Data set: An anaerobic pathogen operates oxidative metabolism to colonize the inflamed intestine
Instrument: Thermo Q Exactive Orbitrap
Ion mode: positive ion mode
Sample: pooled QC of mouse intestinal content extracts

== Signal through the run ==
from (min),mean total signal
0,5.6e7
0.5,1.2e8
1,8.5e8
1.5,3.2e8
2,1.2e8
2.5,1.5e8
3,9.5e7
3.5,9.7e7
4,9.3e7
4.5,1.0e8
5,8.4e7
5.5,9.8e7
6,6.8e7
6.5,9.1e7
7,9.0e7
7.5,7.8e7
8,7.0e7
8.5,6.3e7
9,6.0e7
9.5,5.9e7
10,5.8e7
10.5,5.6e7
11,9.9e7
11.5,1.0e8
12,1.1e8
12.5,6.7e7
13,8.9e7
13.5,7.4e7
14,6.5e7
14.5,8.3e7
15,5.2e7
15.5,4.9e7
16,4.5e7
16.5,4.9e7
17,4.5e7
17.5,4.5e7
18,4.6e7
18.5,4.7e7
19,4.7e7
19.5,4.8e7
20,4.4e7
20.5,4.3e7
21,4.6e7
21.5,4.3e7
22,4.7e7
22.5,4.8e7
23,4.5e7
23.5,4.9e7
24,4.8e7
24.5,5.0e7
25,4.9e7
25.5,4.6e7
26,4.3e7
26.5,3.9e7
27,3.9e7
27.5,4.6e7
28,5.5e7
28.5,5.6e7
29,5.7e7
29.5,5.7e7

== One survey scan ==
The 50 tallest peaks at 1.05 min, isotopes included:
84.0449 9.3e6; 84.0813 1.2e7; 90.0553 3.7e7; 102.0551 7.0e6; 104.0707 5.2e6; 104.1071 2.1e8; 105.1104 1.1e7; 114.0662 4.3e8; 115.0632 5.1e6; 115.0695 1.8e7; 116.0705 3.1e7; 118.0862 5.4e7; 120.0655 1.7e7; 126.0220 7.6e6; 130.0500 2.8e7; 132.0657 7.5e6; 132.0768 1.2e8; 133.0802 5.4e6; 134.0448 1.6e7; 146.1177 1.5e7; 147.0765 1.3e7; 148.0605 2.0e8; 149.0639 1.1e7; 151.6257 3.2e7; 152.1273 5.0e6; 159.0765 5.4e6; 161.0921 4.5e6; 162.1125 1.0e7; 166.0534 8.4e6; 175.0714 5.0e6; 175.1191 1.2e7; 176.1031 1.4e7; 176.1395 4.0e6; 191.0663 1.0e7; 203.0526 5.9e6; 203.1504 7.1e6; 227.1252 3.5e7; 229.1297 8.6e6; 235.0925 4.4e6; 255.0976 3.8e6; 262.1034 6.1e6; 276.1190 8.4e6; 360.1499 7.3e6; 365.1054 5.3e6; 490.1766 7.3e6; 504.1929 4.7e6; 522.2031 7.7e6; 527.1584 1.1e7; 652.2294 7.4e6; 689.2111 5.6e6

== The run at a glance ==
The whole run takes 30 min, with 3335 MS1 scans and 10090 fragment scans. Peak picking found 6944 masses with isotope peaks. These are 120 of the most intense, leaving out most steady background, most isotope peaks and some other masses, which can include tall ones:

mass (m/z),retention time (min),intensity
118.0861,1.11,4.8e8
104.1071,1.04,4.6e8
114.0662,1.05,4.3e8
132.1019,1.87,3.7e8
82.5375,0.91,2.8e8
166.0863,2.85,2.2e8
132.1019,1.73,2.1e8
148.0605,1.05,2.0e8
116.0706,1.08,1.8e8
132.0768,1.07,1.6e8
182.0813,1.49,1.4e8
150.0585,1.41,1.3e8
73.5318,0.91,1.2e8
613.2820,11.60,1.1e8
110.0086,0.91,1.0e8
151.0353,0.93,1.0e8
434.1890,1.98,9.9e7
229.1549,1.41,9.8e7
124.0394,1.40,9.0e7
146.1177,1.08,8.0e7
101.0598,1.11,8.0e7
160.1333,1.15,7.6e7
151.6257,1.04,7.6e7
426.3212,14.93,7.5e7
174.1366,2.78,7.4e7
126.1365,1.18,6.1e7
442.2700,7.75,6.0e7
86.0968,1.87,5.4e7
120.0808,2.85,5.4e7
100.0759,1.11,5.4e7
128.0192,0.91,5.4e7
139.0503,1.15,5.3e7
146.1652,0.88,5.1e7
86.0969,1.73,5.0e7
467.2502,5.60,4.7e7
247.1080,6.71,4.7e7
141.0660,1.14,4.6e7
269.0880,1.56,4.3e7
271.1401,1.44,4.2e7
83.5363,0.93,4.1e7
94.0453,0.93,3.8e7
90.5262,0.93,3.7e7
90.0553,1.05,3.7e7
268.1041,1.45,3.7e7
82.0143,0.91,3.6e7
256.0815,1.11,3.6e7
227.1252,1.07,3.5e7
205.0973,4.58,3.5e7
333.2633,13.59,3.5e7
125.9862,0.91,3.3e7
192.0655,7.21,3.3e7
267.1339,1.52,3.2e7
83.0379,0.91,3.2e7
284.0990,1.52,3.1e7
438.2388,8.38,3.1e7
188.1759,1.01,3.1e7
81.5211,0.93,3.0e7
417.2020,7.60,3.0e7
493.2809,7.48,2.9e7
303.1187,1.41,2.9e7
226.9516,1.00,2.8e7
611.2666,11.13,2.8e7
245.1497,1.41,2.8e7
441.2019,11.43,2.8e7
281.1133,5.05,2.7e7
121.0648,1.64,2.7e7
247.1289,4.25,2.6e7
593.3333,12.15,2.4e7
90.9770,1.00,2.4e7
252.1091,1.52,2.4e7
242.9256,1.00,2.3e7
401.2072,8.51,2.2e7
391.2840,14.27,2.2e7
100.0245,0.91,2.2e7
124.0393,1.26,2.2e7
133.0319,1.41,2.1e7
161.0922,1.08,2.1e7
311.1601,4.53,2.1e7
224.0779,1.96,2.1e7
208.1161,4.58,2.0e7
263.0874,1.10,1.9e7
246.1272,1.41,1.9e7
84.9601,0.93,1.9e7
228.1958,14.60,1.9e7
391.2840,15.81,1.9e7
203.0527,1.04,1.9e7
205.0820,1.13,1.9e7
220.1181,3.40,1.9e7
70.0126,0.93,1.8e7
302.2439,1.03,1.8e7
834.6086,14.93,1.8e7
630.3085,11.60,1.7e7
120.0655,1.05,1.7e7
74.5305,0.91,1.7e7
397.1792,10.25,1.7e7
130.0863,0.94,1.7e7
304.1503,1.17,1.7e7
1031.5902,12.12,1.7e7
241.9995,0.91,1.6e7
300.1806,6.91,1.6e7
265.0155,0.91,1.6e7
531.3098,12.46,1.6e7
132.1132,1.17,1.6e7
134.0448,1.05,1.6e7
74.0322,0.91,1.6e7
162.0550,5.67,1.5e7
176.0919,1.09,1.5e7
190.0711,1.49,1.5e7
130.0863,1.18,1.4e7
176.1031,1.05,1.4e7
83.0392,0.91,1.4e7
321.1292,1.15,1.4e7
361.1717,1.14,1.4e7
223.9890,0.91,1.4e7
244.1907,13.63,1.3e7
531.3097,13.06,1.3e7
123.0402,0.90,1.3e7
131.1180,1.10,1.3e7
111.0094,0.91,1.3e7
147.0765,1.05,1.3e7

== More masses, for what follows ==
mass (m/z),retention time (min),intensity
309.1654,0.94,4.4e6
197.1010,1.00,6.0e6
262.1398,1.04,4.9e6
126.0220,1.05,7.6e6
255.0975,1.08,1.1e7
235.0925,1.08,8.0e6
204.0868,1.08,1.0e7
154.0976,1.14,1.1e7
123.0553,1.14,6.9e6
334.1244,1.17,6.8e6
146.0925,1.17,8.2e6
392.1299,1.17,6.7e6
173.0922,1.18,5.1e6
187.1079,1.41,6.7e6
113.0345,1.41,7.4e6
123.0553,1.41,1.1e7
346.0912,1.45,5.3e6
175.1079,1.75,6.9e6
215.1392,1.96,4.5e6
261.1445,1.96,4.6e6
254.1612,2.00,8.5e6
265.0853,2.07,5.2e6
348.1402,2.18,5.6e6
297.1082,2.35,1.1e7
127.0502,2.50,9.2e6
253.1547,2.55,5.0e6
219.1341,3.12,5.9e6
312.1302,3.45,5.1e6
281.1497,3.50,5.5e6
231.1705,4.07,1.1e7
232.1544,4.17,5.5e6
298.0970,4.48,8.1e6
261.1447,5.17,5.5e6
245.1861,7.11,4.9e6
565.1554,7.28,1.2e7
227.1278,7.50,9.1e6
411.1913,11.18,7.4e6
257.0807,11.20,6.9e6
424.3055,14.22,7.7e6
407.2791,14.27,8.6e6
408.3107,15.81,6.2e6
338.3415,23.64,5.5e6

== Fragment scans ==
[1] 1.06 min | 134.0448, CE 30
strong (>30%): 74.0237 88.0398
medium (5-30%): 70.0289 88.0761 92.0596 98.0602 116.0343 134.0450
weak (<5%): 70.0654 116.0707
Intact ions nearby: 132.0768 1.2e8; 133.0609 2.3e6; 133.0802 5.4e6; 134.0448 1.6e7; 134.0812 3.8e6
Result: [M+H]+, C4H7NO4, NC(CC(=O)O)C(=O)O, Aspartic acid [level 2]. Belongs to Organic acids and derivatives / Carboxylic acids and derivatives.
Assigned peaks:
  m/z 134.0450 precursor
  m/z 116.0343 C4H6NO3+
  m/z 88.0398 C3H6NO2+
  m/z 74.0237 C2H4NO2+
  m/z 70.0289 C3H4NO+

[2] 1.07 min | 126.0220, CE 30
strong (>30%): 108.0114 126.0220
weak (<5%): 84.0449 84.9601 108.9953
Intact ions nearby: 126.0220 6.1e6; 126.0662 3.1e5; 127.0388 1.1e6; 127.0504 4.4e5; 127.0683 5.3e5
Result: [M+H]+ of C2H7NO3S: Taurine, NCCS(=O)(=O)O. Estimated probability 0.95. Class: Organic sulfonic acids and derivatives.
Assigned peaks:
  m/z 126.0220 precursor
  m/z 108.9953 C2H5O3S+
  m/z 108.0114 C2H6NO2S+
Structure candidates for C2H7NO3S [M+H]+, most likely first:
  Taurine, NCCS(=O)(=O)O, p=0.95
  other, p=0.05

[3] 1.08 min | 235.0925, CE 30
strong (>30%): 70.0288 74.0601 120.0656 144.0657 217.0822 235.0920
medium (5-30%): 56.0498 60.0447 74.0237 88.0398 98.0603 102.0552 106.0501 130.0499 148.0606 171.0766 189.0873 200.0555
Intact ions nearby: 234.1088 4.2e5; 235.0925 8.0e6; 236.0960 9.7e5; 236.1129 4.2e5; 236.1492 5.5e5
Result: [M+H]+ of C8H14N2O6; a weak lead is beta-aspartyl-threonine, CC(O)C(NC(=O)CC(N)C(=O)O)C(=O)O or something close to it. Estimated probability 0.51.
Assigned peaks:
  m/z 235.0920 precursor
  m/z 217.0822 C8H13N2O5+
  m/z 200.0555 C8H10NO5+
  m/z 189.0873 C7H13N2O4+
  m/z 171.0766 C7H11N2O3+
  m/z 148.0606 C5H10NO4+
  m/z 144.0657 C6H10NO3+
  m/z 130.0499 C5H8NO3+
  m/z 120.0656 C4H10NO3+
  m/z 106.0501 C3H8NO3+
  m/z 102.0552 C4H8NO2+
  m/z 98.0603 C5H8NO+
  m/z 88.0398 C3H6NO2+
  m/z 74.0601 C3H8NO+
  m/z 74.0237 C2H4NO2+
  m/z 70.0288 C3H4NO+
  m/z 60.0447 C2H6NO+
  m/z 56.0498 C3H6N+
Structure candidates for C8H14N2O6 [M+H]+, most likely first:
  beta-aspartyl-threonine, CC(O)C(NC(=O)CC(N)C(=O)O)C(=O)O, p=0.38
  aspartylthreonine, CC(O)C(NC(=O)C(N)CC(=O)O)C(=O)O, p=0.09
  other, p=0.53

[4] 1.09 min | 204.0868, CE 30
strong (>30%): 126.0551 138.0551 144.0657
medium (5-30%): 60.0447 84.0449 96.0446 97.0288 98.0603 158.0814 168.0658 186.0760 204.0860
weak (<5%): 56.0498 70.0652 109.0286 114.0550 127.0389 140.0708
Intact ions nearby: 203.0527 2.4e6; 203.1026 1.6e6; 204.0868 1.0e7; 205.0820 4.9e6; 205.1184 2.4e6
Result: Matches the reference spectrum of N-acetylglucosamine. Formula C8H15NO6, ion [M+H-H2O]+, structure CC(O)=NC1C(O)OC(CO)C(O)C1O. Alternative with the same formula: N-Acetyl-D-Mannosamine (CC(=O)NC(C=O)C(O)C(O)C(O)CO). Class: Organooxygen compounds.
Assigned peaks:
  m/z 204.0860 precursor
  m/z 186.0760 C8H12NO4+
  m/z 168.0658 C8H10NO3+
  m/z 144.0657 C6H10NO3+
  m/z 138.0551 C7H8NO2+
  m/z 127.0389 C6H7O3+
  m/z 126.0551 C6H8NO2+
  m/z 114.0550 C5H8NO2+
  m/z 109.0286 C6H5O2+
  m/z 98.0603 C5H8NO+
  m/z 97.0288 C5H5O2+
  m/z 96.0446 C5H6NO+
  m/z 84.0449 C4H6NO+
  m/z 60.0447 C2H6NO+

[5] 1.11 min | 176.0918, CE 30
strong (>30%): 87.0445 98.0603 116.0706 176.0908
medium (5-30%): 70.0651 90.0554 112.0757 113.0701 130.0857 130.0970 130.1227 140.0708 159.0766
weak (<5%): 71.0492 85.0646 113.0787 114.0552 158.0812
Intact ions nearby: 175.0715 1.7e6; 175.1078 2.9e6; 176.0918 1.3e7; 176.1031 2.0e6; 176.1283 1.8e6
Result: [M+H]+ of C7H13NO4; best candidate, uncertain: Spermidic acid, O=C(O)CCCNCCC(=O)O. Estimated probability 0.69. Class: Carboxylic acids and derivatives.
Assigned peaks:
  m/z 176.0908 precursor
  m/z 158.0812 C7H12NO3+
  m/z 140.0708 C7H10NO2+
  m/z 130.0857 C6H12NO2+
  m/z 116.0706 C5H10NO2+
  m/z 114.0552 C5H8NO2+
  m/z 112.0757 C6H10NO+
  m/z 98.0603 C5H8NO+
  m/z 90.0554 C3H8NO2+
  m/z 87.0445 C4H7O2+
  m/z 85.0646 C5H9O+
  m/z 71.0492 C4H7O+
  m/z 70.0651 C4H8N+
Structure candidates for C7H13NO4 [M+H]+, most likely first:
  Spermidic acid, O=C(O)CCCNCCC(=O)O, p=0.69
  other, p=0.31

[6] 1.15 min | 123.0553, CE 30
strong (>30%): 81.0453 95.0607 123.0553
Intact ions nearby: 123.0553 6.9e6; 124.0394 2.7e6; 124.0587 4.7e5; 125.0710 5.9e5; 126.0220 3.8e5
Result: [M+H-H2O]+ of C6H8N2O2, probably imidazole propionate, O=C(O)CCc1c[nH]cn1. Estimated probability 0.81. Class: Azoles.
Assigned peaks:
  m/z 123.0553 precursor
  m/z 95.0607 C5H7N2+
  m/z 81.0453 C4H5N2+
Structure candidates for C6H8N2O2 [M+H-H2O]+, most likely first:
  imidazole propionate, O=C(O)CCc1c[nH]cn1, p=0.81
  other, p=0.19

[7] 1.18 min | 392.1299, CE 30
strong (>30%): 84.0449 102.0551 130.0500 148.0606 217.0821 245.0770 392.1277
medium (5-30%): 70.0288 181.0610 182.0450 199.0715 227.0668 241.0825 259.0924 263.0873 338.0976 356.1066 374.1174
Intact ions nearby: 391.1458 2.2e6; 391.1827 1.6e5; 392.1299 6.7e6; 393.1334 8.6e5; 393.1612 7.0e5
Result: [M+H]+ of C14H21N3O10; a weak lead is Asp-Glu-Glu, NC(CC(=O)O)C(=O)NC(CCC(=O)O)C(=O)NC(CCC(=O)O)C(=O)O or something close to it. Estimated probability 0.51.
Assigned peaks:
  m/z 392.1277 precursor
  m/z 338.0976 C14H16N3O7+
  m/z 263.0873 C9H15N2O7+
  m/z 259.0924 C10H15N2O6+
  m/z 245.0770 C9H13N2O6+
  m/z 241.0825 C10H13N2O5+
  m/z 227.0668 C9H11N2O5+
  m/z 217.0821 C8H13N2O5+
  m/z 199.0715 C8H11N2O4+
  m/z 182.0450 C8H8NO4+
  m/z 181.0610 C8H9N2O3+
  m/z 148.0606 C5H10NO4+
  m/z 130.0500 C5H8NO3+
  m/z 102.0551 C4H8NO2+
  m/z 84.0449 C4H6NO+
  m/z 70.0288 C3H4NO+
Structure candidates for C14H21N3O10 [M+H]+, most likely first:
  Asp-Glu-Glu, NC(CC(=O)O)C(=O)NC(CCC(=O)O)C(=O)NC(CCC(=O)O)C(=O)O, p=0.29
  other, p=0.71

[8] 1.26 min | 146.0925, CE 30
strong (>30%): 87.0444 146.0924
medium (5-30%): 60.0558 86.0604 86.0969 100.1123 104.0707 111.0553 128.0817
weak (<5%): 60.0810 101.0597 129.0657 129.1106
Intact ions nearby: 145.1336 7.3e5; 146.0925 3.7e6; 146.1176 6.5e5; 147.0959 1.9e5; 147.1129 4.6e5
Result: 4-guanidinobutanoic acid, C5H11N3O2, [M+H]+, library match (level 2). SMILES N=C(N)NCCCC(=O)O. Belongs to Carboxylic acids and derivatives.
Assigned peaks:
  m/z 146.0924 precursor
  m/z 129.0657 C5H9N2O2+
  m/z 128.0817 C5H10N3O+
  m/z 111.0553 C5H7N2O+
  m/z 104.0707 C4H10NO2+
  m/z 87.0444 C4H7O2+ (piece *CCCC(=O)O)
  m/z 86.0604 C4H8NO+

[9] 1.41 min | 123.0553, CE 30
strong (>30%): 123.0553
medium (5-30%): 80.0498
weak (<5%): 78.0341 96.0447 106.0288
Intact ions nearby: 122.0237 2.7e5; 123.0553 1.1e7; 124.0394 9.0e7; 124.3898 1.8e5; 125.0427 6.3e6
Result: [M+H]+ of C6H6N2O: Nicotinamide, NC(=O)c1cccnc1. Estimated probability 0.90. Class: Pyridines and derivatives.
Assigned peaks:
  m/z 123.0553 precursor
  m/z 106.0288 C6H4NO+
  m/z 96.0447 C5H6NO+
  m/z 80.0498 C5H6N+
  m/z 78.0341 C5H4N+
Structure candidates for C6H6N2O [M+H]+, most likely first:
  Nicotinamide, NC(=O)c1cccnc1, p=0.90
  other, p=0.10

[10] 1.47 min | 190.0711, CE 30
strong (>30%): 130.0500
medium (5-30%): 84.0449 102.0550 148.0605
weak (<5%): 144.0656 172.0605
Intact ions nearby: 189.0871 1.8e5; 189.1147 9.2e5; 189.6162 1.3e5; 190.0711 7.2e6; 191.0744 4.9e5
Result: Putatively N-acetyl-dl-glutamic acid (C7H11NO5, [M+H]+): CC(O)=NC(CCC(=O)O)C(=O)O. (Carboxylic acids and derivatives).
Assigned peaks:
  m/z 172.0605 C7H10NO4+
  m/z 148.0605 C5H10NO4+
  m/z 144.0656 C6H10NO3+
  m/z 130.0500 C5H8NO3+ (piece *CC(N=C(C)O)C(=O)O)
  m/z 102.0550 C4H8NO2+
  m/z 84.0449 C4H6NO+

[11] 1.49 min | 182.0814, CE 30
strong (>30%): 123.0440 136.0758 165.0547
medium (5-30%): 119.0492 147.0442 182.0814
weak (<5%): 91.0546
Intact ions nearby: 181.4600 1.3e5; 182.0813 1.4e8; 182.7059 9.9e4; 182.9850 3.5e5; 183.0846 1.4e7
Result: Neutral formula C9H11NO3 ([M+H]+); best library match Tyrosine, SMILES NC(Cc1ccc(O)cc1)C(=O)O. Isomers are not excluded. Compound class: Organic acids and derivatives / Carboxylic acids and derivatives.
Assigned peaks:
  m/z 182.0814 precursor
  m/z 165.0547 C9H9O3+
  m/z 147.0442 C9H7O2+
  m/z 136.0758 C8H10NO+
  m/z 123.0440 C7H7O2+
  m/z 119.0492 C8H7O+
  m/z 91.0546 C7H7+

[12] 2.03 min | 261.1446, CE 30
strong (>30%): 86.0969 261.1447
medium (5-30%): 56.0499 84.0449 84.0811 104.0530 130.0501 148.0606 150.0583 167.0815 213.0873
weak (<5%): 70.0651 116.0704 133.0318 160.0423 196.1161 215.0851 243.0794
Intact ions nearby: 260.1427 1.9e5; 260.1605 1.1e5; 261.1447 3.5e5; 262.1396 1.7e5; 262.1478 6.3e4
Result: C11H20N2O5, [M+H]+: Leu-Glu or an isomer (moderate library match). C(=O)(O)CCC(NC(=O)C(N)CC(C)C)C(=O)O. Compound class: Organic acids and derivatives > Carboxylic acids and derivatives.
Assigned peaks:
  m/z 261.1447 precursor
  m/z 148.0606 C5H10NO4+
  m/z 130.0501 C5H8NO3+
  m/z 116.0704 C5H10NO2+
  m/z 86.0969 C5H12N+
  m/z 84.0811 C5H10N+
  m/z 84.0449 C4H6NO+
  m/z 70.0651 C4H8N+

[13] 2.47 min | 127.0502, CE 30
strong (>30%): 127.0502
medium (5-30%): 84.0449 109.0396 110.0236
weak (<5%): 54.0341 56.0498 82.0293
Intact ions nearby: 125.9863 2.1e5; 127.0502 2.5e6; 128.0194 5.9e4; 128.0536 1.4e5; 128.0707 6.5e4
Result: Putatively Thymine (C5H6N2O2, [M+H]+): Cc1cnc(O)nc1O. (Organoheterocyclic compounds / Diazines).
Assigned peaks:
  m/z 127.0502 precursor
  m/z 110.0236 C5H4NO2+
  m/z 109.0396 C5H5N2O+
  m/z 84.0449 C4H6NO+
  m/z 82.0293 C4H4NO+
  m/z 56.0498 C3H6N+
  m/z 54.0341 C3H4N+

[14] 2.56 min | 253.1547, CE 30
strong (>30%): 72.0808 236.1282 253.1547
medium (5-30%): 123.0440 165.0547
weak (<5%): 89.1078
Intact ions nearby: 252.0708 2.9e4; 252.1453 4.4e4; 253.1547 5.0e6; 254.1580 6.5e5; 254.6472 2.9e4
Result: [M+H]+ of C13H20N2O3, probably N-(4-aminobutyl)-3-(3,4-dihydroxyphenyl)propanimidic acid, NCCCCNC(=O)CCc1ccc(O)c(O)c1. Estimated probability 0.77. Class: Phenols.
Assigned peaks:
  m/z 253.1547 precursor
  m/z 236.1282 C13H18NO3+
  m/z 165.0547 C9H9O3+ (piece *C(=O)CCc1ccc(O)c(O)c1)
  m/z 123.0440 C7H7O2+ (piece *Cc1ccc(O)c(O)c1)
  m/z 72.0808 C4H10N+ (piece *CCCCN)
Structure candidates for C13H20N2O3 [M+H]+, most likely first:
  N-(4-aminobutyl)-3-(3,4-dihydroxyphenyl)propanimidic acid, NCCCCNC(=O)CCc1ccc(O)c(O)c1, p=0.77
  other, p=0.23

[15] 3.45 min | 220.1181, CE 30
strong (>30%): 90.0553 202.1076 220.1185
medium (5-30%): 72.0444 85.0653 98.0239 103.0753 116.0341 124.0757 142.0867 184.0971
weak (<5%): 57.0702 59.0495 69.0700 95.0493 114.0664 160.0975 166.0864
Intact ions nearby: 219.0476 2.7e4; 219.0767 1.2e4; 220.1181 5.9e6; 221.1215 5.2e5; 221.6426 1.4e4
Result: Level 2: pantothenic acid | C9H17NO5 | [M+H]+ | CC(C)(CO)C(O)C(=O)NCCC(=O)O. (Organic oxygen compounds > Organooxygen compounds).
Assigned peaks:
  m/z 220.1185 precursor
  m/z 202.1076 C9H16NO4+
  m/z 184.0971 C9H14NO3+
  m/z 166.0864 C9H12NO2+
  m/z 160.0975 C7H14NO3+ (piece *CNC(=O)C(O)C(C)(C)CO)
  m/z 142.0867 C7H12NO2+
  m/z 124.0757 C7H10NO+
  m/z 116.0341 C4H6NO3+ (piece *C(=O)NCCC(=O)O)
  m/z 103.0753 C5H11O2+ (piece *C(O)C(C)(C)CO)
  m/z 98.0239 C4H4NO2+
  m/z 95.0493 C6H7O+
  m/z 90.0553 C3H8NO2+
  m/z 85.0653 C5H9O+
  m/z 72.0444 C3H6NO+
  m/z 69.0700 C5H9+
  m/z 59.0495 C3H7O+
  m/z 57.0702 C4H9+

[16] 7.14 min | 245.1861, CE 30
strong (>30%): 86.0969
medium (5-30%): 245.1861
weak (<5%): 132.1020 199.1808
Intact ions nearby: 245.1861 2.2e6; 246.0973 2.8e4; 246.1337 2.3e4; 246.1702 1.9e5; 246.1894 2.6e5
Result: [M+H]+ of C12H24N2O3; a weak lead is Leucylleucine, CC(C)CC(N)C(=O)NC(CC(C)C)C(=O)O or something close to it. Estimated probability 0.67. Class: Carboxylic acids and derivatives.
Assigned peaks:
  m/z 245.1861 precursor
  m/z 132.1020 C6H14NO2+
  m/z 86.0969 C5H12N+
Structure candidates for C12H24N2O3 [M+H]+, most likely first:
  Leucylleucine, CC(C)CC(N)C(=O)NC(CC(C)C)C(=O)O, p=0.27
  H-Leu-Ile-OH, CCC(C)C(NC(=O)C(N)CC(C)C)C(=O)O, p=0.07
  H-Ile-Leu-OH, CCC(C)C(N)C(=O)NC(CC(C)C)C(=O)O, p=0.04
  other, p=0.62

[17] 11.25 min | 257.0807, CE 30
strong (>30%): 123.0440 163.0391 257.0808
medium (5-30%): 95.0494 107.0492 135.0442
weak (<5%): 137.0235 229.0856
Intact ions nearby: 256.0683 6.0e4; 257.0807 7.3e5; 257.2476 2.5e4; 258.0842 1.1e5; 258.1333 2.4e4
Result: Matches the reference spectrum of Dihydrodaidzein. Formula C15H12O4, ion [M+H]+, structure O=C1c2ccc(O)cc2OCC1c1ccc(O)cc1. (Phenylpropanoids and polyketides > Isoflavonoids).
Assigned peaks:
  m/z 257.0808 precursor
  m/z 229.0856 C14H13O3+
  m/z 163.0391 C9H7O3+ (piece *C1COc2cc(O)ccc2C1=O)
  m/z 137.0235 C7H5O3+
  m/z 135.0442 C8H7O2+
  m/z 123.0440 C7H7O2+
  m/z 107.0492 C7H7O+
  m/z 95.0494 C6H7O+ (piece *c1ccc(O)cc1)

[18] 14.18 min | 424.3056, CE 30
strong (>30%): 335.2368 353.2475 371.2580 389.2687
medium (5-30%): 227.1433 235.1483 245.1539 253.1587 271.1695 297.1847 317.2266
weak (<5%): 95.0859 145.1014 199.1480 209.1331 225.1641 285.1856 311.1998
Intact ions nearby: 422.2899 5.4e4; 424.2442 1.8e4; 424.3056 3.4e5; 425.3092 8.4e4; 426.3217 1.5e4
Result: [M+NH4]+ of C24H38O5; best candidate, uncertain: 7-Ketodeoxycholic acid, CC(CCC(=O)O)C1CCC2C3C(=O)CC4CC(O)CCC4(C)C3CC(O)C12C. Estimated probability 0.66. Class: Steroids and steroid derivatives.
Assigned peaks:
  m/z 389.2687 C24H37O4+
  m/z 371.2580 C24H35O3+
  m/z 353.2475 C24H33O2+
  m/z 335.2368 C24H31O+
  m/z 227.1433 C16H19O+
  m/z 209.1331 C16H17+
Structure candidates for C24H38O5 [M+NH4]+, most likely first:
  7-Ketodeoxycholic acid, CC(CCC(=O)O)C1CCC2C3C(=O)CC4CC(O)CCC4(C)C3CC(O)C12C, p=0.66
  other, p=0.34

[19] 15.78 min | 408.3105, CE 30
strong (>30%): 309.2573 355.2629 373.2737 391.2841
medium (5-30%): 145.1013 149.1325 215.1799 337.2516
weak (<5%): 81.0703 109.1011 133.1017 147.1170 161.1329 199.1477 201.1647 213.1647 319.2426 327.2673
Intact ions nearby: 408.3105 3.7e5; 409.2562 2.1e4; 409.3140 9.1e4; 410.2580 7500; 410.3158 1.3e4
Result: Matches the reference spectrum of 12-Ketolithocholic acid. Formula C24H38O4, ion [M+NH4]+, structure CC(CCC(=O)O)C1CCC2C3CCC4CC(O)CCC4(C)C3CC(=O)C12C. A positional isomer or stereoisomer could give the same spectrum. (Lipids and lipid-like molecules / Steroids and steroid derivatives).
Assigned peaks:
  m/z 391.2841 C24H39O4+
  m/z 373.2737 C24H37O3+
  m/z 355.2629 C24H35O2+
  m/z 309.2573 C23H33+
  m/z 109.1011 C8H13+

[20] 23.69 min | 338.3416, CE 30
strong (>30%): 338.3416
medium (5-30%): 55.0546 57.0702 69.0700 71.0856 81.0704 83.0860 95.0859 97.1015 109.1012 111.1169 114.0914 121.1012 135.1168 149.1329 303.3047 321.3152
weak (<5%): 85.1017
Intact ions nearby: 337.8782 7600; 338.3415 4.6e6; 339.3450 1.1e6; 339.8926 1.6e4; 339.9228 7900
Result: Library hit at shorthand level: FA 22:1 amide | C22H43NO | [M+H]+. The chain is known only by its carbons and double bonds. (fatty acid amide).
Assigned peaks:
  m/z 338.3416 precursor
  m/z 321.3152 C22H41O+
  m/z 303.3047 C22H39+
  m/z 149.1329 C11H17+
  m/z 135.1168 C10H15+
  m/z 121.1012 C9H13+
  m/z 114.0914 C6H12NO+
  m/z 111.1169 C8H15+
  m/z 109.1012 C8H13+
  m/z 97.1015 C7H13+
  m/z 95.0859 C7H11+
  m/z 85.1017 C6H13+
  m/z 83.0860 C6H11+
  m/z 81.0704 C6H9+
  m/z 71.0856 C5H11+
  m/z 69.0700 C5H9+
  m/z 57.0702 C4H9+
  m/z 55.0546 C4H7+

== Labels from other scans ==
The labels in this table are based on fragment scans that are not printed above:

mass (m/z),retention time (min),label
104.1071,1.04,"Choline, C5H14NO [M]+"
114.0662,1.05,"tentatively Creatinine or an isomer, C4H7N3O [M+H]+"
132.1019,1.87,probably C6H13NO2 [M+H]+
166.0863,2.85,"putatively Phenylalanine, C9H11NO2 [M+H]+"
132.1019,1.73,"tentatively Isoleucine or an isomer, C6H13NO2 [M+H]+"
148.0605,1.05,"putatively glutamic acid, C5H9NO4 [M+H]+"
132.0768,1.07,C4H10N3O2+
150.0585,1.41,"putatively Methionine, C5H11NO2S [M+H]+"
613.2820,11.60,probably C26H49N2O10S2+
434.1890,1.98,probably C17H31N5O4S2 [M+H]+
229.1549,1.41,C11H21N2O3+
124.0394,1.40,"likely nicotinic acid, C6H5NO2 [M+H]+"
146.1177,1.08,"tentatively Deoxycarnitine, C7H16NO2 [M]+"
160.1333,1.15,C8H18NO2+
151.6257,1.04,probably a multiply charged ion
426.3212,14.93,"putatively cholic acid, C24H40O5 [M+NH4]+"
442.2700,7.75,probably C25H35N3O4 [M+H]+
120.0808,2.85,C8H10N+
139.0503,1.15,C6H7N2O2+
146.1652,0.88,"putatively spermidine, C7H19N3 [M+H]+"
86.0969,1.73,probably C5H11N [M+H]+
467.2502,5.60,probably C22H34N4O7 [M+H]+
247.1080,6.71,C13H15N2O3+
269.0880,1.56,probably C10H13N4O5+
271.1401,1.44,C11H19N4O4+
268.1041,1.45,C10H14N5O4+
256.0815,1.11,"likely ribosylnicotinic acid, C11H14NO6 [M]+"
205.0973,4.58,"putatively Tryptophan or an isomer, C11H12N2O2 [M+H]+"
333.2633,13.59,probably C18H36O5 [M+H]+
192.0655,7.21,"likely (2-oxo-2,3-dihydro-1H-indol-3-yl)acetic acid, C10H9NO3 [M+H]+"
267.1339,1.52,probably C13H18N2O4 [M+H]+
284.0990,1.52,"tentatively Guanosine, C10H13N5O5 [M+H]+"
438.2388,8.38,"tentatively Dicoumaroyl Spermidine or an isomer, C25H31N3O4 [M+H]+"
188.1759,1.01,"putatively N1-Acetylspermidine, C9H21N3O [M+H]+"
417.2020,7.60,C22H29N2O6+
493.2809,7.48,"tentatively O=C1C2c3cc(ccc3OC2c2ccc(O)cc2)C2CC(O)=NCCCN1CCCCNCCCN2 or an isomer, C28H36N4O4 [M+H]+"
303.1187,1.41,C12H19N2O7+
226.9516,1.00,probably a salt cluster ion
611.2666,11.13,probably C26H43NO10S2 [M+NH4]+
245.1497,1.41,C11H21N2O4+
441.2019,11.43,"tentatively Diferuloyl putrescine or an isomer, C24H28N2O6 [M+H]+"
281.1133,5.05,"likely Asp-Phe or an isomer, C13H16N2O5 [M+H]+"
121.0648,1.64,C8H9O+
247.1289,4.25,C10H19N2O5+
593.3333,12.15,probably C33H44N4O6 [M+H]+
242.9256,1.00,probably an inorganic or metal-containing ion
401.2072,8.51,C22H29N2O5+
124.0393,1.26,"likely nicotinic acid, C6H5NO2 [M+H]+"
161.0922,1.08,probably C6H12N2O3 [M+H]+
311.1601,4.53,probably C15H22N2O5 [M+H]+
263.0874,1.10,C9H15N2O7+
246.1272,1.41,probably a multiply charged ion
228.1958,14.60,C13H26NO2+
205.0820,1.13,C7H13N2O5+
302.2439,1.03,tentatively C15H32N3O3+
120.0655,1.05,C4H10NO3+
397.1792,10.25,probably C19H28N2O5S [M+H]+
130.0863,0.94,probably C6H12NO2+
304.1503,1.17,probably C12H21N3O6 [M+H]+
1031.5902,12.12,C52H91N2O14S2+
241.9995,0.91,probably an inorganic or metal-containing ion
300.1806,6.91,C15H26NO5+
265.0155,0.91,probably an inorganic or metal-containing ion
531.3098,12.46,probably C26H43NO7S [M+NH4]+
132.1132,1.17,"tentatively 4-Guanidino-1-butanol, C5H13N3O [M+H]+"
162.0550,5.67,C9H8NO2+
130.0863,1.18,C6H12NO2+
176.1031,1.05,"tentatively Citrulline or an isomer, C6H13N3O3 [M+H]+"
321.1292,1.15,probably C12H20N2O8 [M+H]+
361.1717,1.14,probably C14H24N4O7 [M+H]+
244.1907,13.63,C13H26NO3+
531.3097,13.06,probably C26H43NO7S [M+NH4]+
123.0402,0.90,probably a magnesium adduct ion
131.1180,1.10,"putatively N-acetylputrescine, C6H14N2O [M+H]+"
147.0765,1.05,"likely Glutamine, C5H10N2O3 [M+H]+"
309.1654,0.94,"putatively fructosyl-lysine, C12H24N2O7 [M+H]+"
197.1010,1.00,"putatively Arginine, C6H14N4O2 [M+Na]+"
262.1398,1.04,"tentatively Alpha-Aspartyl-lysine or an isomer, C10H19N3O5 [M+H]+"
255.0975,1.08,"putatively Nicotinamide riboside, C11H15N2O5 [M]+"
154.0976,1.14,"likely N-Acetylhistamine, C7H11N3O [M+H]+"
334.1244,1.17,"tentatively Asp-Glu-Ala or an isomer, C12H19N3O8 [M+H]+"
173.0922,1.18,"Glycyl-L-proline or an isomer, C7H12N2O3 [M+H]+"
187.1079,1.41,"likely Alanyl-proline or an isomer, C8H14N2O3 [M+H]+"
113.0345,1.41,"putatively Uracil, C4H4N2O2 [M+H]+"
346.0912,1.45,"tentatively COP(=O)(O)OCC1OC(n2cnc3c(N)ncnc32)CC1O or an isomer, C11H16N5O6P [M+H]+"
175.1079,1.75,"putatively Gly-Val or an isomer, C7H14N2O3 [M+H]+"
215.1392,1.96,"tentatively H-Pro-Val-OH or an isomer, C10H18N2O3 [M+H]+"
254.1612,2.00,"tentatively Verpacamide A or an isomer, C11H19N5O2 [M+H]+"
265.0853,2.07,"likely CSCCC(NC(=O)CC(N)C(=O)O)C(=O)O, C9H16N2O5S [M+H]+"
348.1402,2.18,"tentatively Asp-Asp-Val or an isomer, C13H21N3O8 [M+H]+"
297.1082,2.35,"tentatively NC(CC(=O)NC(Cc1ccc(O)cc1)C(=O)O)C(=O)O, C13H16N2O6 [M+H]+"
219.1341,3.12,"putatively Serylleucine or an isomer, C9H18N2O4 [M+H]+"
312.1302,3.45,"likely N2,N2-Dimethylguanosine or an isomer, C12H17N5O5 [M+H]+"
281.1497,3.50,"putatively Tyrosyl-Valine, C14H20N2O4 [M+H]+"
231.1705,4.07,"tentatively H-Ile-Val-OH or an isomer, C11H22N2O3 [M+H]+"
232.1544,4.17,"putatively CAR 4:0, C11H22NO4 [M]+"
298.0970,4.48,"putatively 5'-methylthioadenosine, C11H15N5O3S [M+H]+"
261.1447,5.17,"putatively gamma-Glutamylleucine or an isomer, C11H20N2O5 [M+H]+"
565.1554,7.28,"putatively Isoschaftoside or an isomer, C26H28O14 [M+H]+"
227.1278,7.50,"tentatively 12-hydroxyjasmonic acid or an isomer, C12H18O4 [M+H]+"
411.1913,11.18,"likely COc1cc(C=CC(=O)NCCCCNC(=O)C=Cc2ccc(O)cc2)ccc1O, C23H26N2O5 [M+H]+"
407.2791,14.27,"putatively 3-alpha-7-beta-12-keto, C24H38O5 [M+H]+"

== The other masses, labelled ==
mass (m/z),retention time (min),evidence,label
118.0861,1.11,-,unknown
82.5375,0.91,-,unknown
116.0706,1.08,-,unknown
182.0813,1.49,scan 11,"putatively Tyrosine, C9H11NO3 [M+H]+"
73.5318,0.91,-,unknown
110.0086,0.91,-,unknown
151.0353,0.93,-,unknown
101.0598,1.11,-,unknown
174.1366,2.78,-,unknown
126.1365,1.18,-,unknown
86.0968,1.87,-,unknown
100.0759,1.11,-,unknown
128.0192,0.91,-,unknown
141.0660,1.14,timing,probably [M+H]+ of the molecule that gives 123.0553 (likely imidazole propionate)
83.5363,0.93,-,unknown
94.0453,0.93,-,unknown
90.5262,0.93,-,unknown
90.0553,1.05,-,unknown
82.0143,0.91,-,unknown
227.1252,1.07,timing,probably [2M+H]+ of the molecule that gives 114.0662 (tentatively Creatinine or an isomer)
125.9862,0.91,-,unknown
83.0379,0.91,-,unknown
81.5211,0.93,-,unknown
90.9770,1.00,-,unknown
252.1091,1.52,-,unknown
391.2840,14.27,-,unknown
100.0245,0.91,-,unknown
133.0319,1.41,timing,probably [M+H-NH3]+ of the molecule that gives 150.0585 (putatively Methionine)
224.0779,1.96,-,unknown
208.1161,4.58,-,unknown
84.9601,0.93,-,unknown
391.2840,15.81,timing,probably [M+H]+ of the molecule that gives 408.3107 (putatively 12-Ketolithocholic acid)
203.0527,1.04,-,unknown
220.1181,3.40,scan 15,"putatively pantothenic acid, C9H17NO5 [M+H]+"
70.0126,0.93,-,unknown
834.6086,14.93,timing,probably [2M+NH4]+ of the molecule that gives 426.3212 (putatively cholic acid)
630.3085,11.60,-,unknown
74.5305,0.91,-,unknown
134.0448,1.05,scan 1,"putatively Aspartic acid, C4H7NO4 [M+H]+"
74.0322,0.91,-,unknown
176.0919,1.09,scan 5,"tentatively Spermidic acid, C7H13NO4 [M+H]+"
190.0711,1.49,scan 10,"putatively N-acetyl-dl-glutamic acid, C7H11NO5 [M+H]+"
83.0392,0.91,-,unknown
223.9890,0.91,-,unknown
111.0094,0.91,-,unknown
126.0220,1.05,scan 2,"Taurine, C2H7NO3S [M+H]+"
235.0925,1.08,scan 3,"tentatively beta-aspartyl-threonine or an isomer, C8H14N2O6 [M+H]+"
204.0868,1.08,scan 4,"putatively N-acetylglucosamine or an isomer, C8H15NO6 [M+H-H2O]+"
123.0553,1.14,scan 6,"likely imidazole propionate, C6H8N2O2 [M+H-H2O]+"
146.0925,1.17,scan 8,"putatively 4-guanidinobutanoic acid, C5H11N3O2 [M+H]+"
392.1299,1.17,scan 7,"tentatively Asp-Glu-Glu or an isomer, C14H21N3O10 [M+H]+"
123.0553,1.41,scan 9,"Nicotinamide, C6H6N2O [M+H]+"
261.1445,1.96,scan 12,"tentatively Leu-Glu or an isomer, C11H20N2O5 [M+H]+"
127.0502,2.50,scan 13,"putatively Thymine, C5H6N2O2 [M+H]+"
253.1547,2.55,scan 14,"likely N-(4-aminobutyl)-3-(3,4-dihydroxyphenyl)propanimidic acid, C13H20N2O3 [M+H]+"
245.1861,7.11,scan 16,"tentatively Leucylleucine or an isomer, C12H24N2O3 [M+H]+"
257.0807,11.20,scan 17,"putatively Dihydrodaidzein, C15H12O4 [M+H]+"
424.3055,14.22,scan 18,"tentatively 7-Ketodeoxycholic acid, C24H38O5 [M+NH4]+"
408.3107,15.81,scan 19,"putatively 12-Ketolithocholic acid, C24H38O4 [M+NH4]+"
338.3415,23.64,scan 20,"putatively FA 22:1 amide, C22H43NO [M+H]+, usually a lab contaminant"

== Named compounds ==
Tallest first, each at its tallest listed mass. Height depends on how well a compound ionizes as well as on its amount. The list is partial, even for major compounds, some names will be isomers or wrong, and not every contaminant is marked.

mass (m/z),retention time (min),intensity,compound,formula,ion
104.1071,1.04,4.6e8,Choline,C5H14NO,[M]+
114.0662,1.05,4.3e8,tentatively Creatinine or an isomer,C4H7N3O,[M+H]+
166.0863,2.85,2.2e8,putatively Phenylalanine,C9H11NO2,[M+H]+
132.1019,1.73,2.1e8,tentatively Isoleucine or an isomer,C6H13NO2,[M+H]+
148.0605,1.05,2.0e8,putatively glutamic acid,C5H9NO4,[M+H]+
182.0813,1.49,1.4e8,putatively Tyrosine,C9H11NO3,[M+H]+
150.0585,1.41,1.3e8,putatively Methionine,C5H11NO2S,[M+H]+
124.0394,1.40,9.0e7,likely nicotinic acid,C6H5NO2,[M+H]+
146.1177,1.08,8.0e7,tentatively Deoxycarnitine,C7H16NO2,[M]+
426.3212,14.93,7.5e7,putatively cholic acid,C24H40O5,[M+NH4]+
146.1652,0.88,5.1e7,putatively spermidine,C7H19N3,[M+H]+
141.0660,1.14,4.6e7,likely imidazole propionate,C6H8N2O2,probably [M+H]+
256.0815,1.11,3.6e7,likely ribosylnicotinic acid,C11H14NO6,[M]+
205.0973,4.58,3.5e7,putatively Tryptophan or an isomer,C11H12N2O2,[M+H]+
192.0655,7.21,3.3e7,"likely (2-oxo-2,3-dihydro-1H-indol-3-yl)acetic acid",C10H9NO3,[M+H]+
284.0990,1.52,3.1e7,tentatively Guanosine,C10H13N5O5,[M+H]+
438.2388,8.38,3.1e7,tentatively Dicoumaroyl Spermidine or an isomer,C25H31N3O4,[M+H]+
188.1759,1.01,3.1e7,putatively N1-Acetylspermidine,C9H21N3O,[M+H]+
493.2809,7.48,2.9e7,tentatively O=C1C2c3cc(ccc3OC2c2ccc(O)cc2)C2CC(O)=NCCCN1CCCCNCCCN2 or an isomer,C28H36N4O4,[M+H]+
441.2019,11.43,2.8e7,tentatively Diferuloyl putrescine or an isomer,C24H28N2O6,[M+H]+
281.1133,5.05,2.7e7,likely Asp-Phe or an isomer,C13H16N2O5,[M+H]+
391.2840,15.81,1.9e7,putatively 12-Ketolithocholic acid,C24H38O4,probably [M+H]+
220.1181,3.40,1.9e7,putatively pantothenic acid,C9H17NO5,[M+H]+
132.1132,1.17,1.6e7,tentatively 4-Guanidino-1-butanol,C5H13N3O,[M+H]+
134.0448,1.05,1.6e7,putatively Aspartic acid,C4H7NO4,[M+H]+
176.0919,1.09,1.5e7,tentatively Spermidic acid,C7H13NO4,[M+H]+
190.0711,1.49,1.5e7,putatively N-acetyl-dl-glutamic acid,C7H11NO5,[M+H]+
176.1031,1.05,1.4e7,tentatively Citrulline or an isomer,C6H13N3O3,[M+H]+
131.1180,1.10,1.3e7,putatively N-acetylputrescine,C6H14N2O,[M+H]+
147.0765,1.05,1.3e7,likely Glutamine,C5H10N2O3,[M+H]+
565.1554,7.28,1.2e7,putatively Isoschaftoside or an isomer,C26H28O14,[M+H]+
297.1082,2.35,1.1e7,tentatively NC(CC(=O)NC(Cc1ccc(O)cc1)C(=O)O)C(=O)O,C13H16N2O6,[M+H]+
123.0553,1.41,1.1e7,Nicotinamide,C6H6N2O,[M+H]+
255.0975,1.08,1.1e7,putatively Nicotinamide riboside,C11H15N2O5,[M]+
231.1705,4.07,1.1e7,tentatively H-Ile-Val-OH or an isomer,C11H22N2O3,[M+H]+
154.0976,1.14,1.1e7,likely N-Acetylhistamine,C7H11N3O,[M+H]+
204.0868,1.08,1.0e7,putatively N-acetylglucosamine or an isomer,C8H15NO6,[M+H-H2O]+
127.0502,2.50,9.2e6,putatively Thymine,C5H6N2O2,[M+H]+
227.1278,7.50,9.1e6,tentatively 12-hydroxyjasmonic acid or an isomer,C12H18O4,[M+H]+
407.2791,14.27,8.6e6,putatively 3-alpha-7-beta-12-keto,C24H38O5,[M+H]+
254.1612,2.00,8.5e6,tentatively Verpacamide A or an isomer,C11H19N5O2,[M+H]+
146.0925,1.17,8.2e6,putatively 4-guanidinobutanoic acid,C5H11N3O2,[M+H]+
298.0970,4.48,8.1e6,putatively 5'-methylthioadenosine,C11H15N5O3S,[M+H]+
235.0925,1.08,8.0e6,tentatively beta-aspartyl-threonine or an isomer,C8H14N2O6,[M+H]+
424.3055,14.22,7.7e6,tentatively 7-Ketodeoxycholic acid,C24H38O5,[M+NH4]+
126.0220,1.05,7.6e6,Taurine,C2H7NO3S,[M+H]+
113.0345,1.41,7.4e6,putatively Uracil,C4H4N2O2,[M+H]+
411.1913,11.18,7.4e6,likely COc1cc(C=CC(=O)NCCCCNC(=O)C=Cc2ccc(O)cc2)ccc1O,C23H26N2O5,[M+H]+
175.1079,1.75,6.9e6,putatively Gly-Val or an isomer,C7H14N2O3,[M+H]+
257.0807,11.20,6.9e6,putatively Dihydrodaidzein,C15H12O4,[M+H]+
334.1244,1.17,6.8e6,tentatively Asp-Glu-Ala or an isomer,C12H19N3O8,[M+H]+
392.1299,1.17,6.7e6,tentatively Asp-Glu-Glu or an isomer,C14H21N3O10,[M+H]+
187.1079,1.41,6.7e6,likely Alanyl-proline or an isomer,C8H14N2O3,[M+H]+
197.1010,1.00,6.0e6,putatively Arginine,C6H14N4O2,[M+Na]+
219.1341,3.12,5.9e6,putatively Serylleucine or an isomer,C9H18N2O4,[M+H]+
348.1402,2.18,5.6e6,tentatively Asp-Asp-Val or an isomer,C13H21N3O8,[M+H]+
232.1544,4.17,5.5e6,putatively CAR 4:0,C11H22NO4,[M]+
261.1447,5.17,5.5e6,putatively gamma-Glutamylleucine or an isomer,C11H20N2O5,[M+H]+
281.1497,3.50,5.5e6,putatively Tyrosyl-Valine,C14H20N2O4,[M+H]+
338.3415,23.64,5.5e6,"putatively FA 22:1 amide, usually a lab contaminant",C22H43NO,[M+H]+
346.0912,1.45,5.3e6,tentatively COP(=O)(O)OCC1OC(n2cnc3c(N)ncnc32)CC1O or an isomer,C11H16N5O6P,[M+H]+
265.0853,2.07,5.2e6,likely CSCCC(NC(=O)CC(N)C(=O)O)C(=O)O,C9H16N2O5S,[M+H]+
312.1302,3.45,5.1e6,"likely N2,N2-Dimethylguanosine or an isomer",C12H17N5O5,[M+H]+
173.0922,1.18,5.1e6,Glycyl-L-proline or an isomer,C7H12N2O3,[M+H]+
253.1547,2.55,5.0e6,"likely N-(4-aminobutyl)-3-(3,4-dihydroxyphenyl)propanimidic acid",C13H20N2O3,[M+H]+
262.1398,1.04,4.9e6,tentatively Alpha-Aspartyl-lysine or an isomer,C10H19N3O5,[M+H]+
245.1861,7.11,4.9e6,tentatively Leucylleucine or an isomer,C12H24N2O3,[M+H]+
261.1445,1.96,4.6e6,tentatively Leu-Glu or an isomer,C11H20N2O5,[M+H]+
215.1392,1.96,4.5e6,tentatively H-Pro-Val-OH or an isomer,C10H18N2O3,[M+H]+
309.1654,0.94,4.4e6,putatively fructosyl-lysine,C12H24N2O7,[M+H]+